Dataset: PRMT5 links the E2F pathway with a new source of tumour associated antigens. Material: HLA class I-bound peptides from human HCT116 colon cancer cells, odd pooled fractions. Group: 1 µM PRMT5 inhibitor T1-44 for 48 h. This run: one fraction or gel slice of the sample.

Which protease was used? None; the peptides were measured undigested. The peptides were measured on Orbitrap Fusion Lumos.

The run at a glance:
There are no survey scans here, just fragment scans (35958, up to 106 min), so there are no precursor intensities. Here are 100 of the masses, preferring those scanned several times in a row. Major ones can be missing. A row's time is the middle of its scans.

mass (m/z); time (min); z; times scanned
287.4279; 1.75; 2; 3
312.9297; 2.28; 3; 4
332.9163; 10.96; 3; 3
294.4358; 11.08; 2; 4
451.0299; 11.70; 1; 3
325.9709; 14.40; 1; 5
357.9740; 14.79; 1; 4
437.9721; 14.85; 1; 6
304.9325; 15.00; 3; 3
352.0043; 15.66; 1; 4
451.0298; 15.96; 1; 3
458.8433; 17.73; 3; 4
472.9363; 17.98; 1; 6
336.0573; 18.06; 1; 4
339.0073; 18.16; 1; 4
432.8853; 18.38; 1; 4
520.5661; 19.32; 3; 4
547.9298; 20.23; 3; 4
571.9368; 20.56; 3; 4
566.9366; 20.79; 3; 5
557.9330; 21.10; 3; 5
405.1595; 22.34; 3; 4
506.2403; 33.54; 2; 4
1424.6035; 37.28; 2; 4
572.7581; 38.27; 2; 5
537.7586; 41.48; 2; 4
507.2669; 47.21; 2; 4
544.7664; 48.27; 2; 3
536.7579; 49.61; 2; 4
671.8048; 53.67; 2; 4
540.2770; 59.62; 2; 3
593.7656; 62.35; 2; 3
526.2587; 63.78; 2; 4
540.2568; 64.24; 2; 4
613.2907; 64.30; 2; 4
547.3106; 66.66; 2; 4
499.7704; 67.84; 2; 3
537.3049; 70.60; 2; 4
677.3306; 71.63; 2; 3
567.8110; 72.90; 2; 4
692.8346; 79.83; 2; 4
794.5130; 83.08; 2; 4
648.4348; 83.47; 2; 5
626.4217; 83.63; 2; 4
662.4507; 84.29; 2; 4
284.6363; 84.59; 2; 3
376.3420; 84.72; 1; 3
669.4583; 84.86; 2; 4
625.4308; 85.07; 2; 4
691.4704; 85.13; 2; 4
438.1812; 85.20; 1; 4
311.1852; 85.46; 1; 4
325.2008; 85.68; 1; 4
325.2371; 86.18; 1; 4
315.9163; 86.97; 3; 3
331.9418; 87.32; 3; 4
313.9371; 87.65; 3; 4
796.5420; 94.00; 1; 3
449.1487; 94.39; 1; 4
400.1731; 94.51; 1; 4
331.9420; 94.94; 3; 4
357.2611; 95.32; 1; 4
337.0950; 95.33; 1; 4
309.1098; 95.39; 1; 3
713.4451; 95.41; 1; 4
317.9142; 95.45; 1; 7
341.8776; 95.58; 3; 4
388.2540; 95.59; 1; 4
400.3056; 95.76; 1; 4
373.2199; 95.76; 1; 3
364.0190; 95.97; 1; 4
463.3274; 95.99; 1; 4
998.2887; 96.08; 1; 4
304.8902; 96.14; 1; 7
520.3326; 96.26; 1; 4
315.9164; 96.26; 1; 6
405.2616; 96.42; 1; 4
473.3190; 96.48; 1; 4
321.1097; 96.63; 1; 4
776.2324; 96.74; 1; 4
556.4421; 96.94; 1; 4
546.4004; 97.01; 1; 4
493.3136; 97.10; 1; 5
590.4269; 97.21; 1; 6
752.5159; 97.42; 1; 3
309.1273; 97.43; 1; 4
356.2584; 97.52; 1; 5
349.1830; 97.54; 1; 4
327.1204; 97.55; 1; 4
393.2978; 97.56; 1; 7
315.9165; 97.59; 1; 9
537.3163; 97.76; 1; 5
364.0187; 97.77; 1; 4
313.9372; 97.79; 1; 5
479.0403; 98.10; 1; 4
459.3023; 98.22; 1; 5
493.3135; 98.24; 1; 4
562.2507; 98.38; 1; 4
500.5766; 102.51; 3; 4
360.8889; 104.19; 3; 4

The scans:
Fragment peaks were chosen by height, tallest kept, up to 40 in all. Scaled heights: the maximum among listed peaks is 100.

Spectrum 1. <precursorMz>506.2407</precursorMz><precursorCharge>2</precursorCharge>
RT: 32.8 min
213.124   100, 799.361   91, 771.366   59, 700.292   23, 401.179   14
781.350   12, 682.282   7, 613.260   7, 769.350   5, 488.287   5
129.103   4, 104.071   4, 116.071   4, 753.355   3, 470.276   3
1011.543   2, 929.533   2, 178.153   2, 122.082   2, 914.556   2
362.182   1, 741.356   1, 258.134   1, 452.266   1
ID: REDPDSVPP
Posterior probability: 99%
Assigned peaks: 116.07 (y1 +P), 213.12 (y2 +P), 401.18 (b3 +RED), 613.26 (b5 +PD), 700.29 (b6 +S), 799.36 (b7 +V), 682.28 (b6-H2O), 781.35 (b7-H2O), 771.37 (a7)

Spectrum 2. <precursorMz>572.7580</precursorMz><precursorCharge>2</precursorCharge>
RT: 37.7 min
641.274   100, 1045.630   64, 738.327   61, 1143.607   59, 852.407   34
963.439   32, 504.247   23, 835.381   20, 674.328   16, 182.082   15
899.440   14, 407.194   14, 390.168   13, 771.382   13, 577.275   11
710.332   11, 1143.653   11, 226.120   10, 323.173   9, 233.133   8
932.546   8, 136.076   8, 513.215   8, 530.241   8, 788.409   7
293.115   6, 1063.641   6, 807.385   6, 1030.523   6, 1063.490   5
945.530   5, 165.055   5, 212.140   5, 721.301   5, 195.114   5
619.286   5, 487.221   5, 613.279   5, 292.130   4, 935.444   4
ID: M[+15.9949]LDHQPPQY
Posterior probability: 99%
Assigned peaks: 182.08 (y1 +Y), 407.19 (y3 +PQ), 504.25 (y4 +P), 513.22 (b4), 641.27 (b5 +Q), 738.33 (b6 +P), 835.38 (b7 +P), 963.44 (b8 +Q), 292.13 (y2-H2O), 293.12 (y2-NH3), 390.17 (y3-NH3), 487.22 (y4-NH3), 577.28 (b5-CH4SO), 674.33 (b6-CH4SO), 721.30 (b6-NH3), 771.38 (b7-CH4SO), 899.44 (b8-CH4SO), 233.13 (a2), 613.28 (a5), 710.33 (a6), 807.39 (a7), 935.44 (a8), 195.11 (internal PP), 226.12 (internal QP), 323.17 (internal QPP), 136.08 (imm. Y)

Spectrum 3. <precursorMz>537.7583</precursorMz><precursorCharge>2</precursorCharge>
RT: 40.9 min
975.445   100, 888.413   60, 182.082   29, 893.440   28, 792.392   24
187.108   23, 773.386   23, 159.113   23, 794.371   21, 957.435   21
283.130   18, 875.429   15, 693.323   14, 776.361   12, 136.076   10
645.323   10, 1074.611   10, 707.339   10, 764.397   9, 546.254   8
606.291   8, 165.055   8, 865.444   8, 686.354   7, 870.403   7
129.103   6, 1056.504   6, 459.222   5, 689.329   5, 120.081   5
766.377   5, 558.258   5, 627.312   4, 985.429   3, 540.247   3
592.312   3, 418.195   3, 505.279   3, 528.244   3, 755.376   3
ID: VSDSKQFTY
Posterior probability: 99%
Assigned peaks: 182.08 (y1 +Y), 283.13 (y2 +T), 558.26 (y4 +QF), 686.35 (y5 +K), 773.39 (y6 +S), 888.41 (y7 +D), 975.45 (y8 +S), 187.11 (b2 +VS), 645.32 (b6), 792.39 (b7 +F), 893.44 (b8 +T), 540.25 (y4-H2O), 755.38 (y6-H2O), 870.40 (y7-H2O), 957.44 (y8-H2O), 627.31 (b6-H2O), 875.43 (b8-H2O), 159.11 (a2), 764.40 (a7), 865.44 (a8), 418.20 (internal SDSK), 459.22 (internal DSKQ), 505.28 (internal KQFT), 120.08 (imm. F), 136.08 (imm. Y)

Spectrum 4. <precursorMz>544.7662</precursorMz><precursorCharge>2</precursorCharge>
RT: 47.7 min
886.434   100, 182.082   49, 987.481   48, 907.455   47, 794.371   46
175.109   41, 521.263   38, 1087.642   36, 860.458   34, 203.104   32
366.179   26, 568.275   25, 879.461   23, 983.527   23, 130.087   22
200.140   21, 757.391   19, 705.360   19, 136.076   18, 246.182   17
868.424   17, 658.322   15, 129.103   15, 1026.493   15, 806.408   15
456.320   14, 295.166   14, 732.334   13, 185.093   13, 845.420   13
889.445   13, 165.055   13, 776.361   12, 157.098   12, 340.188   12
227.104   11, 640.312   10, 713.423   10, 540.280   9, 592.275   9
ID: TTEVHPELY
Posterior probability: 99%
Assigned peaks: 182.08 (y1 +Y), 295.17 (y2 +L), 521.26 (y4 +PE), 658.32 (y5 +H), 757.39 (y6 +V), 886.43 (y7 +E), 987.48 (y8 +T), 203.10 (b2 +TT), 568.28 (b5 +EVH), 794.37 (b7 +PE), 907.46 (b8 +L), 640.31 (y5-H2O), 868.42 (y7-H2O), 185.09 (b2-H2O), 776.36 (b7-H2O), 889.45 (b8-H2O), 175.11 (a2), 540.28 (a5), 879.46 (a8), 227.10 (internal PE), 340.19 (internal PEL), 366.18 (internal EVH), 136.08 (imm. Y)

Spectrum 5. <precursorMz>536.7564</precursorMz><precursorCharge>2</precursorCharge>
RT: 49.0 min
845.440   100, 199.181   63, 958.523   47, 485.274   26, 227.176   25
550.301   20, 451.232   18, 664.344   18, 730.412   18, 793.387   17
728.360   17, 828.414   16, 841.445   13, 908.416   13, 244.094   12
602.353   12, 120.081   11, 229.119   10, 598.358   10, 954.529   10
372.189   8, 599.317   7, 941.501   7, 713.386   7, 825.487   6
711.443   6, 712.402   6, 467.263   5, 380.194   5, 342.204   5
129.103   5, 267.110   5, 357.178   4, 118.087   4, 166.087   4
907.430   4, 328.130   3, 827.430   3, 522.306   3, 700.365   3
ID: HEIAVNENF
Posterior probability: 99%
Assigned peaks: 166.09 (y1 +F), 267.11 (b2 +HE), 380.19 (b3 +I), 451.23 (b4 +A), 550.30 (b5 +V), 664.34 (b6 +N), 793.39 (b7 +E), 907.43 (b8 +N), 522.31 (a5), 120.08 (imm. F)
Probably co-isolated: ILDQKINEV (2+), giving 118.09 (y1), 227.18 (b2), 342.20 (b3), 598.36 (b5), 602.35 (y5), 711.44 (b6), 730.41 (y6), 825.49 (b7), 845.44 (y7), 954.53 (b8), 958.52 (y8)

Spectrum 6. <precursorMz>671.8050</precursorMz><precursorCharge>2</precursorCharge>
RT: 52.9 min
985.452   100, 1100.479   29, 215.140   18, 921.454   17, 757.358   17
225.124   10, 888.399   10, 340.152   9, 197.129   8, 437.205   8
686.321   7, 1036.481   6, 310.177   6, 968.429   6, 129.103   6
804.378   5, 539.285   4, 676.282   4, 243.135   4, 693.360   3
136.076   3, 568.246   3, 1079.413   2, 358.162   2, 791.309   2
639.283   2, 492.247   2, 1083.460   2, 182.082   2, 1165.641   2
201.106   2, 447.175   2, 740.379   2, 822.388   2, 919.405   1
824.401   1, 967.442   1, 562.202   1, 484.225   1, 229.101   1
ID: ELDPMAM[+15.9949]TQKY
Posterior probability: 99%
Assigned peaks: 182.08 (y1 +Y), 310.18 (y2 +K), 539.29 (y4 +TQ), 686.32 (y5 +M[+15.9949]), 757.36 (y6 +A), 888.40 (y7 +M), 985.45 (y8 +P), 1100.48 (y9 +D), 243.14 (b2 +EL), 358.16 (b3 +D), 693.36 (y6-CH4SO), 824.40 (y7-CH4SO), 921.45 (y8-CH4SO), 967.44 (y8-H2O), 968.43 (y8-NH3), 484.23 (y8-H2O²⁺), 1036.48 (y9-CH4SO), 1083.46 (y9-NH3), 225.12 (b2-H2O), 340.15 (b3-H2O), 437.21 (b4-H2O), 568.25 (b5-H2O), 639.28 (b6-H2O), 215.14 (a2), 201.11 (internal PM-CO), 229.10 (internal PM), 447.18 (internal PMAM[+15.9949]), 676.28 (internal PMAM[+15.9949]TQ), 136.08 (imm. Y)

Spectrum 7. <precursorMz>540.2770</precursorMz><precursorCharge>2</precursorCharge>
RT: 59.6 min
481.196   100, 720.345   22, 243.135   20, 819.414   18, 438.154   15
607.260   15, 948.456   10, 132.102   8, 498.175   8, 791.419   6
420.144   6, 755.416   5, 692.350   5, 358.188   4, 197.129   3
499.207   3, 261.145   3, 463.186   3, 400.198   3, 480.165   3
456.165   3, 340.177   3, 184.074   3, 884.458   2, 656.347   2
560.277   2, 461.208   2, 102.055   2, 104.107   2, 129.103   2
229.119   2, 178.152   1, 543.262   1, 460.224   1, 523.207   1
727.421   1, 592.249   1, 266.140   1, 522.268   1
ID: KMAEM[+15.9949]LVEL
Posterior probability: 90%
Alternatives: KM[+15.9949]AEMLVEL [5%]
Localization is not certain.
Assigned peaks (first sequence): 132.10 (y1 +L), 261.15 (y2 +E), 460.22 (b4), 607.26 (b5 +M[+15.9949]), 720.35 (b6 +L), 819.41 (b7 +V), 948.46 (b8 +E), 243.14 (y2-H2O), 543.26 (b5-CH4SO), 656.35 (b6-CH4SO), 755.42 (b7-CH4SO), 884.46 (b8-CH4SO), 692.35 (a6), 791.42 (a7), 461.21 (internal AEM[+15.9949]L), 102.06 (imm. E)

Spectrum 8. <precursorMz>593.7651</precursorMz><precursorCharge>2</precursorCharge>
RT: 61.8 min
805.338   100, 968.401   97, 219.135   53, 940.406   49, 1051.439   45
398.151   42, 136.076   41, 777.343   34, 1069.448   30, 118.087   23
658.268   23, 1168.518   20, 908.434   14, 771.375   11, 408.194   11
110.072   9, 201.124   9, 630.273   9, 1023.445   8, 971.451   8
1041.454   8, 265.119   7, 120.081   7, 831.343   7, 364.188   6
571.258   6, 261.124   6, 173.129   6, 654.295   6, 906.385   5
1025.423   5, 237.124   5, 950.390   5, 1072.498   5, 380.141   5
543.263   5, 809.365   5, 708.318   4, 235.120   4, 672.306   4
ID: MEHPYFYTV
Posterior probability: 99%
Assigned peaks: 118.09 (y1 +V), 219.14 (y2 +T), 398.15 (b3 +MEH), 658.27 (b5 +PY), 805.34 (b6 +F), 968.40 (b7 +Y), 1069.45 (b8 +T), 201.12 (y2-H2O), 364.19 (y3-H2O), 771.38 (y6-H2O), 908.43 (y7-H2O), 380.14 (b3-H2O), 950.39 (b7-H2O), 1051.44 (b8-H2O), 630.27 (a5), 777.34 (a6), 940.41 (a7), 1041.45 (a8), 235.12 (internal HP), 237.12 (internal YT-CO), 261.12 (internal PY), 265.12 (internal YT), 408.19 (internal PYF), 571.26 (internal PYFY), 672.31 (internal PYFYT), 110.07 (imm. H), 120.08 (imm. F), 136.08 (imm. Y)

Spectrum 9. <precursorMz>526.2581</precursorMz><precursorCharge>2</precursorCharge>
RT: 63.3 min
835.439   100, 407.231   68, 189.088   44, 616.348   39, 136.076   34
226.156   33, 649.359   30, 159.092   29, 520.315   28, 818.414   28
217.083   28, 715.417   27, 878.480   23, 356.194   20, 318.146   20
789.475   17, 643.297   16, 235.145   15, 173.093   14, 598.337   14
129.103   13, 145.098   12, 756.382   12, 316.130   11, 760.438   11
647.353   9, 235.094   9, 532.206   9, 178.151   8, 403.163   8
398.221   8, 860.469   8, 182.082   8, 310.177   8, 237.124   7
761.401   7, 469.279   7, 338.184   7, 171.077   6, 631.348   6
ID: SEWELPKY
Posterior probability: 99%
Assigned peaks: 182.08 (y1 +Y), 310.18 (y2 +K), 407.23 (y3 +P), 520.32 (y4 +L), 649.36 (y5 +E), 835.44 (y6 +W), 217.08 (b2 +SE), 403.16 (b3 +W), 532.21 (b4 +E), 631.35 (y5-H2O), 818.41 (y6-NH3), 189.09 (a2), 226.16 (internal PK), 316.13 (internal EW), 136.08 (imm. Y), 159.09 (imm. W)

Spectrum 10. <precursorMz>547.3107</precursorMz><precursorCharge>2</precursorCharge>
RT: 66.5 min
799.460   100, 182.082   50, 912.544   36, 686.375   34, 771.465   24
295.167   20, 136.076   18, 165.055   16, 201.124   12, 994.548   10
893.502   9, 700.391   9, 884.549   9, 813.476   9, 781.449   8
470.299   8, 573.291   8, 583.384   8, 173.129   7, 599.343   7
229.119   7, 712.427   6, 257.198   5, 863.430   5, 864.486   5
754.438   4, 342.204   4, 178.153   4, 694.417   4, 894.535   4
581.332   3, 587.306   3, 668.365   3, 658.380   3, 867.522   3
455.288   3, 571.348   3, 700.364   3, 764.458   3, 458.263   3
ID: VTEKDLLLY
Posterior probability: 99%
Assigned peaks: 182.08 (y1 +Y), 295.17 (y2 +L), 764.46 (y6), 893.50 (y7 +E), 994.55 (y8 +T), 201.12 (b2 +VT), 458.26 (b4 +EK), 573.29 (b5 +D), 686.38 (b6 +L), 799.46 (b7 +L), 912.54 (b8 +L), 668.37 (b6-H2O), 781.45 (b7-H2O), 894.54 (b8-H2O), 173.13 (a2), 658.38 (a6), 771.47 (a7), 884.55 (a8), 229.12 (internal DL), 342.20 (internal DLL), 455.29 (internal DLLL), 470.30 (internal KDLL), 136.08 (imm. Y)

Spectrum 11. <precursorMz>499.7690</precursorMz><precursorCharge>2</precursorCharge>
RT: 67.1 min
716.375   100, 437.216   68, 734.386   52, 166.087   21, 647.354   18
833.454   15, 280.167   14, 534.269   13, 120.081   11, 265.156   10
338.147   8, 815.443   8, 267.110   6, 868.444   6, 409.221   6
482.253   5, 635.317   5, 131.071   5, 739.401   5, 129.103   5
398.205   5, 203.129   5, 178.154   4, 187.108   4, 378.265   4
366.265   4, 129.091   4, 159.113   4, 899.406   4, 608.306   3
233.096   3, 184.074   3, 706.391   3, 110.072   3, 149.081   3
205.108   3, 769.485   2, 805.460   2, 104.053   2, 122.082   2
ID: HEAVPLSVF
Posterior probability: 99%
Assigned peaks: 166.09 (y1 +F), 265.16 (y2 +V), 267.11 (b2 +HE), 338.15 (b3 +A), 437.22 (b4 +V), 534.27 (b5 +P), 647.35 (b6 +L), 734.39 (b7 +S), 833.45 (b8 +V), 716.38 (b7-H2O), 815.44 (b8-H2O), 409.22 (a4), 706.39 (a7), 805.46 (a8), 159.11 (internal SV-CO), 187.11 (internal SV), 110.07 (imm. H), 120.08 (imm. F)

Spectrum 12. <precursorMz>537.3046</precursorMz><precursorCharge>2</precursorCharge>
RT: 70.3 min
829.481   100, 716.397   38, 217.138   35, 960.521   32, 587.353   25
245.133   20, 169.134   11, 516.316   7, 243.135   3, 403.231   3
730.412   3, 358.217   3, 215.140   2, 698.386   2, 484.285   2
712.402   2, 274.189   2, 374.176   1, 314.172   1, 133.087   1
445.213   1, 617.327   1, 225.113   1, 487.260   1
ID: IMLEALERV
Posterior probability: 99%
Assigned peaks: 274.19 (y2 +RV), 403.23 (y3 +E), 516.32 (y4 +L), 587.35 (y5 +A), 716.40 (y6 +E), 829.48 (y7 +L), 960.52 (y8 +M), 245.13 (b2 +IM), 358.22 (b3 +L), 487.26 (b4 +E), 698.39 (y6-H2O), 217.14 (a2), 215.14 (internal LE-CO), 243.14 (internal LE), 314.17 (internal LEA), 374.18 (internal MLE), 445.21 (internal MLEA)

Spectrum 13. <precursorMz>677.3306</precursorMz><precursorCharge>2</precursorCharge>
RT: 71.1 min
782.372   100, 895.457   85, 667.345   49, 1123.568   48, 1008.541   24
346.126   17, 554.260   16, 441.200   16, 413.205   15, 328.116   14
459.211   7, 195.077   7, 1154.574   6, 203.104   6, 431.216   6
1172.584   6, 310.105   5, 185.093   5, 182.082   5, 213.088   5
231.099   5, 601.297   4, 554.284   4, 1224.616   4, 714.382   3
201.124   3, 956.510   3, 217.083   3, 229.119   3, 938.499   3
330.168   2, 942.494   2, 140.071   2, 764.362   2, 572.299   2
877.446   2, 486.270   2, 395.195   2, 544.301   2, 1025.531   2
ID: ETDLLDIRSEY
Posterior probability: 99%
Assigned peaks: 182.08 (y1 +Y), 554.26 (y4 +RSE), 667.35 (y5 +I), 782.37 (y6 +D), 895.46 (y7 +L), 1008.54 (y8 +L), 1123.57 (y9 +D), 1224.62 (y10 +T), 231.10 (b2 +ET), 346.13 (b3 +D), 459.21 (b4 +L), 572.30 (b5 +L), 956.51 (b8 +DIR), 1172.58 (b10 +SE), 764.36 (y6-H2O), 877.45 (y7-H2O), 213.09 (b2-H2O), 328.12 (b3-H2O), 441.20 (b4-H2O), 554.28 (b5-H2O), 938.50 (b8-H2O), 1025.53 (b9-H2O), 1154.57 (b10-H2O), 203.10 (a2), 431.22 (a4), 544.30 (a5), 201.12 (internal DL-CO), 217.08 (internal TD), 229.12 (internal DL), 330.17 (internal TDL), 486.27 (internal IRSE)

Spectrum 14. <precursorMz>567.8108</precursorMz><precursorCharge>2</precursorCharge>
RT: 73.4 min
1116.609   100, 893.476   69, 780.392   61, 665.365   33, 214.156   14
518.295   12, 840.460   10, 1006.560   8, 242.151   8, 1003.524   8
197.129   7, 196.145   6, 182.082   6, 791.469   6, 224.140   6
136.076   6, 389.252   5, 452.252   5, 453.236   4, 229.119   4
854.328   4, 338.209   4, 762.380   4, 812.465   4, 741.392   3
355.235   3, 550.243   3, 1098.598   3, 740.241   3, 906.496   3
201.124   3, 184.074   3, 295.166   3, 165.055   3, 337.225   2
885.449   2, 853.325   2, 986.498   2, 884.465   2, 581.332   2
ID: QLLDFERTL
Posterior probability: 99%
Assigned peaks: 389.25 (y3 +RTL), 518.30 (y4 +E), 665.37 (y5 +F), 780.39 (y6 +D), 893.48 (y7 +L), 1006.56 (y8 +L), 242.15 (b2 +QL), 355.24 (b3 +L), 1003.52 (b8), 762.38 (y6-H2O), 224.14 (b2-H2O), 337.23 (b3-H2O), 338.21 (b3-NH3), 452.25 (b4-H2O), 453.24 (b4-NH3), 884.47 (b7-H2O), 885.45 (b7-NH3), 986.50 (b8-NH3), 214.16 (a2), 201.12 (internal LD-CO), 229.12 (internal LD)

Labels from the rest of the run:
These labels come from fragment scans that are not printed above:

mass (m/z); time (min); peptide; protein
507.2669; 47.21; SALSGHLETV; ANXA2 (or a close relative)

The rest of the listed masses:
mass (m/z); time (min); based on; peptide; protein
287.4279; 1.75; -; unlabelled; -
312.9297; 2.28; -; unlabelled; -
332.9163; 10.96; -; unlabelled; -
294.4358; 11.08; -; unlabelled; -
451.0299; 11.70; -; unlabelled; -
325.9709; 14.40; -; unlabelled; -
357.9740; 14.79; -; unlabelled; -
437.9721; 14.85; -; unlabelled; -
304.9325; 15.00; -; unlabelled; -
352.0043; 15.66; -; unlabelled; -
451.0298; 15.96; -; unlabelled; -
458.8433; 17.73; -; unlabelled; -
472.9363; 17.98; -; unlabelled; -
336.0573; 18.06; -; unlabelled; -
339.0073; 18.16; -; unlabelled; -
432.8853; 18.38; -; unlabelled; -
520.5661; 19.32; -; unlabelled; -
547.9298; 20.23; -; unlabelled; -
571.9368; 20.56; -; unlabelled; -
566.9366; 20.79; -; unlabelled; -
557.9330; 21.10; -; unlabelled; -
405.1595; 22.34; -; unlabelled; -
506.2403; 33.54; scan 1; REDPDSVPP; SRXN1
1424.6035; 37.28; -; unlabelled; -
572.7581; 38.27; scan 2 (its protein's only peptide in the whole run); M[+15.9949]LDHQPPQY; SMARCD2 (rests on one peptide)
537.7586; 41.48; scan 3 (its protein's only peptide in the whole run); VSDSKQFTY; NFKB2 (rests on one peptide)
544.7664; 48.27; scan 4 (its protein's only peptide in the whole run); TTEVHPELY; ERGIC3 (rests on one peptide)
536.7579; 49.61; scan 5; HEIAVNENF; TCP11L2
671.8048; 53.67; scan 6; ELDPMAM[+15.9949]TQKY; SF3B2
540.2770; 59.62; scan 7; KMAEM[+15.9949]LVEL (site uncertain); MRFAP1L1 (or a close relative)
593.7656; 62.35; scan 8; MEHPYFYTV; CSNK2A1 (or a close relative)
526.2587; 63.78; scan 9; SEWELPKY; ARHGAP12
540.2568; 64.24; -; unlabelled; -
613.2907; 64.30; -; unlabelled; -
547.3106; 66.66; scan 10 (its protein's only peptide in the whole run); VTEKDLLLY; SNTB2 (rests on one peptide)
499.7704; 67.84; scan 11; HEAVPLSVF; TPGS1
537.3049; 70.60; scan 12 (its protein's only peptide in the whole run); IMLEALERV; SNRPGP15 (or a close relative) (rests on one peptide)
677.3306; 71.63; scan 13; ETDLLDIRSEY; ANXA11
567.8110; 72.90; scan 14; QLLDFERTL; DUSP6 (or a close relative)
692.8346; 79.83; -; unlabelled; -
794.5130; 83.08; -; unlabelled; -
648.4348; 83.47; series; probably a PEG-type polymer or detergent, in a series 44.026 Da apart in neutral mass; -
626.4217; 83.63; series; probably a PEG-type polymer or detergent, in a series 44.026 Da apart in neutral mass; -
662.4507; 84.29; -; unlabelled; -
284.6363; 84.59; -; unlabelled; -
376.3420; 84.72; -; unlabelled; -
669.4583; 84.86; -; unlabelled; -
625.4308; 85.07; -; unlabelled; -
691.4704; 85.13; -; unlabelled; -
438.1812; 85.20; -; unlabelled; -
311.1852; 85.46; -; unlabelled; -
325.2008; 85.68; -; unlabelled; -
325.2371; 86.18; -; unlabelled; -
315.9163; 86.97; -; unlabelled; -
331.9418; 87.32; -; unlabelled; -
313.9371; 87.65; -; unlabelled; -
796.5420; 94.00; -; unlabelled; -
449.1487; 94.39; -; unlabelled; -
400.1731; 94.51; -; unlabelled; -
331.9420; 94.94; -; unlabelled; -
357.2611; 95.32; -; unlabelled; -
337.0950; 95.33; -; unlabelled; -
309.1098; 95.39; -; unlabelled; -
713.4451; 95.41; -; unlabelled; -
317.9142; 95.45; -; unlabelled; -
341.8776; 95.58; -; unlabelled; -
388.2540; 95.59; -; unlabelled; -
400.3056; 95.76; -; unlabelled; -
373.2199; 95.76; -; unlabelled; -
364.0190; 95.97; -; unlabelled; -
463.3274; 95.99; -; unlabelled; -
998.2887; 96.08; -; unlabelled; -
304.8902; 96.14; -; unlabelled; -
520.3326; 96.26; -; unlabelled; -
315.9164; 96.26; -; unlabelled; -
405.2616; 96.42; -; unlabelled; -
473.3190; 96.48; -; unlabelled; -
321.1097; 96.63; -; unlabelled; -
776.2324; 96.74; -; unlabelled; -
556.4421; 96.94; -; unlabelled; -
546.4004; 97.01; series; probably a PEG-type polymer or detergent, in a series 44.026 Da apart in neutral mass; -
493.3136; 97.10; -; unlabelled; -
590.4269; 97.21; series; probably a PEG-type polymer or detergent, in a series 44.026 Da apart in neutral mass; -
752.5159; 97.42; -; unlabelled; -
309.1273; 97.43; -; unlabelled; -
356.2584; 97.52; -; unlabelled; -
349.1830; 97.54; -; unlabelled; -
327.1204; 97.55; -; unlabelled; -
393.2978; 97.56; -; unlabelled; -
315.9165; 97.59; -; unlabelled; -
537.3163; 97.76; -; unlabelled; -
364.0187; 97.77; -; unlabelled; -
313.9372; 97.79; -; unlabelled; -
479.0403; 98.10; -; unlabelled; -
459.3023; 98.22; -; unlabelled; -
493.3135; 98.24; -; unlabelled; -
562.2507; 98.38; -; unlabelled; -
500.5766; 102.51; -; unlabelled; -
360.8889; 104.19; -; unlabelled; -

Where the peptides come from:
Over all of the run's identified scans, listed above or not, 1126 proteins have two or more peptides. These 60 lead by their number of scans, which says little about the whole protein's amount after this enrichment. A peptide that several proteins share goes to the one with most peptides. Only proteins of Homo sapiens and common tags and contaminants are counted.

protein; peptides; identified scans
Small ribosomal subunit protein uS2B (RPSA2, A0A8I5KQE6) (or a close relative); 2; 72
Keratin, type II cytoskeletal 8 (KRT8, P05787); 34; 39
Beta-2-microglobulin (B2M, P61769); 12; 29
Keratin, type I cytoskeletal 19 (KRT19, P08727); 23; 26
Non-histone chromosomal protein HMG-17 (HMGN2, P05204); 12; 25
Prelamin-A/C (LMNA, P02545); 18; 24
RNA-binding protein 7 (RBM7, Q9Y580); 5; 23
Plectin (PLEC, Q15149); 18; 20
Ubiquitin-like FUBI-ribosomal protein eS30 fusion protein (FAU, P62861); 12; 20
HLA class I histocompatibility antigen, A alpha chain (HLA-A, P04439); 9; 20
Ubiquitin-ribosomal protein eL40 fusion protein (UBA52, P62987); 11; 19
Heterogeneous nuclear ribonucleoprotein F (HNRNPF, P52597); 5; 19
26S proteasome non-ATPase regulatory subunit 2 (PSMD2, Q13200); 2; 19
Barrier-to-autointegration factor (BANF1, O75531); 8; 17
E3 ubiquitin/ISG15 ligase TRIM25 (TRIM25, Q14258); 4; 17
Myosin-9 (MYH9, P35579); 9; 16
Cytoplasmic dynein 1 heavy chain 1 (DYNC1H1, Q14204); 13; 14
Hypoxia-inducible factor 1-alpha (HIF1A, Q16665); 2; 14
Junction plakoglobin (JUP, P14923); 8; 13
Fatty acid synthase (FASN, P49327); 12; 12
Transformation/transcription domain-associated protein (TRRAP, Q9Y4A5); 9; 12
Protocadherin Fat 1 (FAT1, Q14517); 9; 12
Coatomer subunit gamma-1 (COPG1, Q9Y678); 8; 12
Tubulin beta chain (TUBB, P07437); 8; 12
Signal peptidase complex subunit 2 (SPCS2, Q15005); 7; 12
Elongation factor 1-alpha 1 (EEF1A1, P68104) (or a close relative); 7; 12
Exportin-1 (XPO1, O14980); 7; 12
Histone H2B type 1-C/E/F/G/I (H2BC4, P62807) (or a close relative); 7; 12
Casein kinase II subunit alpha (CSNK2A1, P68400) (or a close relative); 3; 12
Carnitine O-palmitoyltransferase 1, liver isoform (CPT1A, P50416); 3; 12
Keratin, type I cytoskeletal 18 (KRT18, P05783); 10; 11
Nucleoprotein TPR (TPR, P12270); 9; 11
U5 small nuclear ribonucleoprotein 200 kDa helicase (SNRNP200, O75643); 7; 11
Small ribosomal subunit protein eS4, X isoform (RPS4X, P62701); 5; 11
Cytoplasmic dynein 2 intermediate chain 2 (DYNC2I2, Q96EX3); 3; 11
A-kinase anchor protein 12 (AKAP12, Q02952); 9; 10
Catenin alpha-1 (CTNNA1, P35221); 8; 10
Heat shock protein HSP 90-beta (HSP90AB1, P08238); 8; 10
Spectrin beta chain, non-erythrocytic 1 (SPTBN1, Q01082); 6; 10
Asparagine synthetase [glutamine-hydrolyzing] (ASNS, P08243); 6; 10
DNA replication licensing factor MCM3 (MCM3, P25205); 5; 10
ATP-dependent RNA helicase DDX24 (DDX24, Q9GZR7); 5; 10
Elongation factor 2 (EEF2, P13639); 5; 10
T-complex protein 1 subunit beta (CCT2, P78371); 4; 10
Bifunctional glutamate/proline--tRNA ligase (EPRS1, P07814); 4; 10
Clathrin heavy chain 1 (CLTC, Q00610); 8; 9
DNA (cytosine-5)-methyltransferase 1 (DNMT1, P26358); 6; 9
Heterogeneous nuclear ribonucleoprotein C-like 1 (HNRNPCL1, O60812) (or a close relative); 6; 9
Large ribosomal subunit protein eL13 (RPL13, P26373); 6; 9
General transcription factor 3C polypeptide 1 (GTF3C1, Q12789); 5; 9
E3 ubiquitin-protein ligase HUWE1 (HUWE1, Q7Z6Z7); 5; 9
Proliferating cell nuclear antigen (PCNA, P12004); 4; 9
Annexin A11 (ANXA11, P50995); 4; 9
Protein arginine N-methyltransferase 1 (PRMT1, Q99873); 3; 9
Transcription factor 7-like 2 (TCF7L2, Q9NQB0); 3; 9
Oxysterol-binding protein-related protein 9 (OSBPL9, Q96SU4); 3; 9
Nucleolin (NCL, P19338); 8; 8
DNA damage-binding protein 1 (DDB1, Q16531); 7; 8
Actin, cytoplasmic 1 (ACTB, P60709); 7; 8
Midasin (MDN1, Q9NU22); 7; 8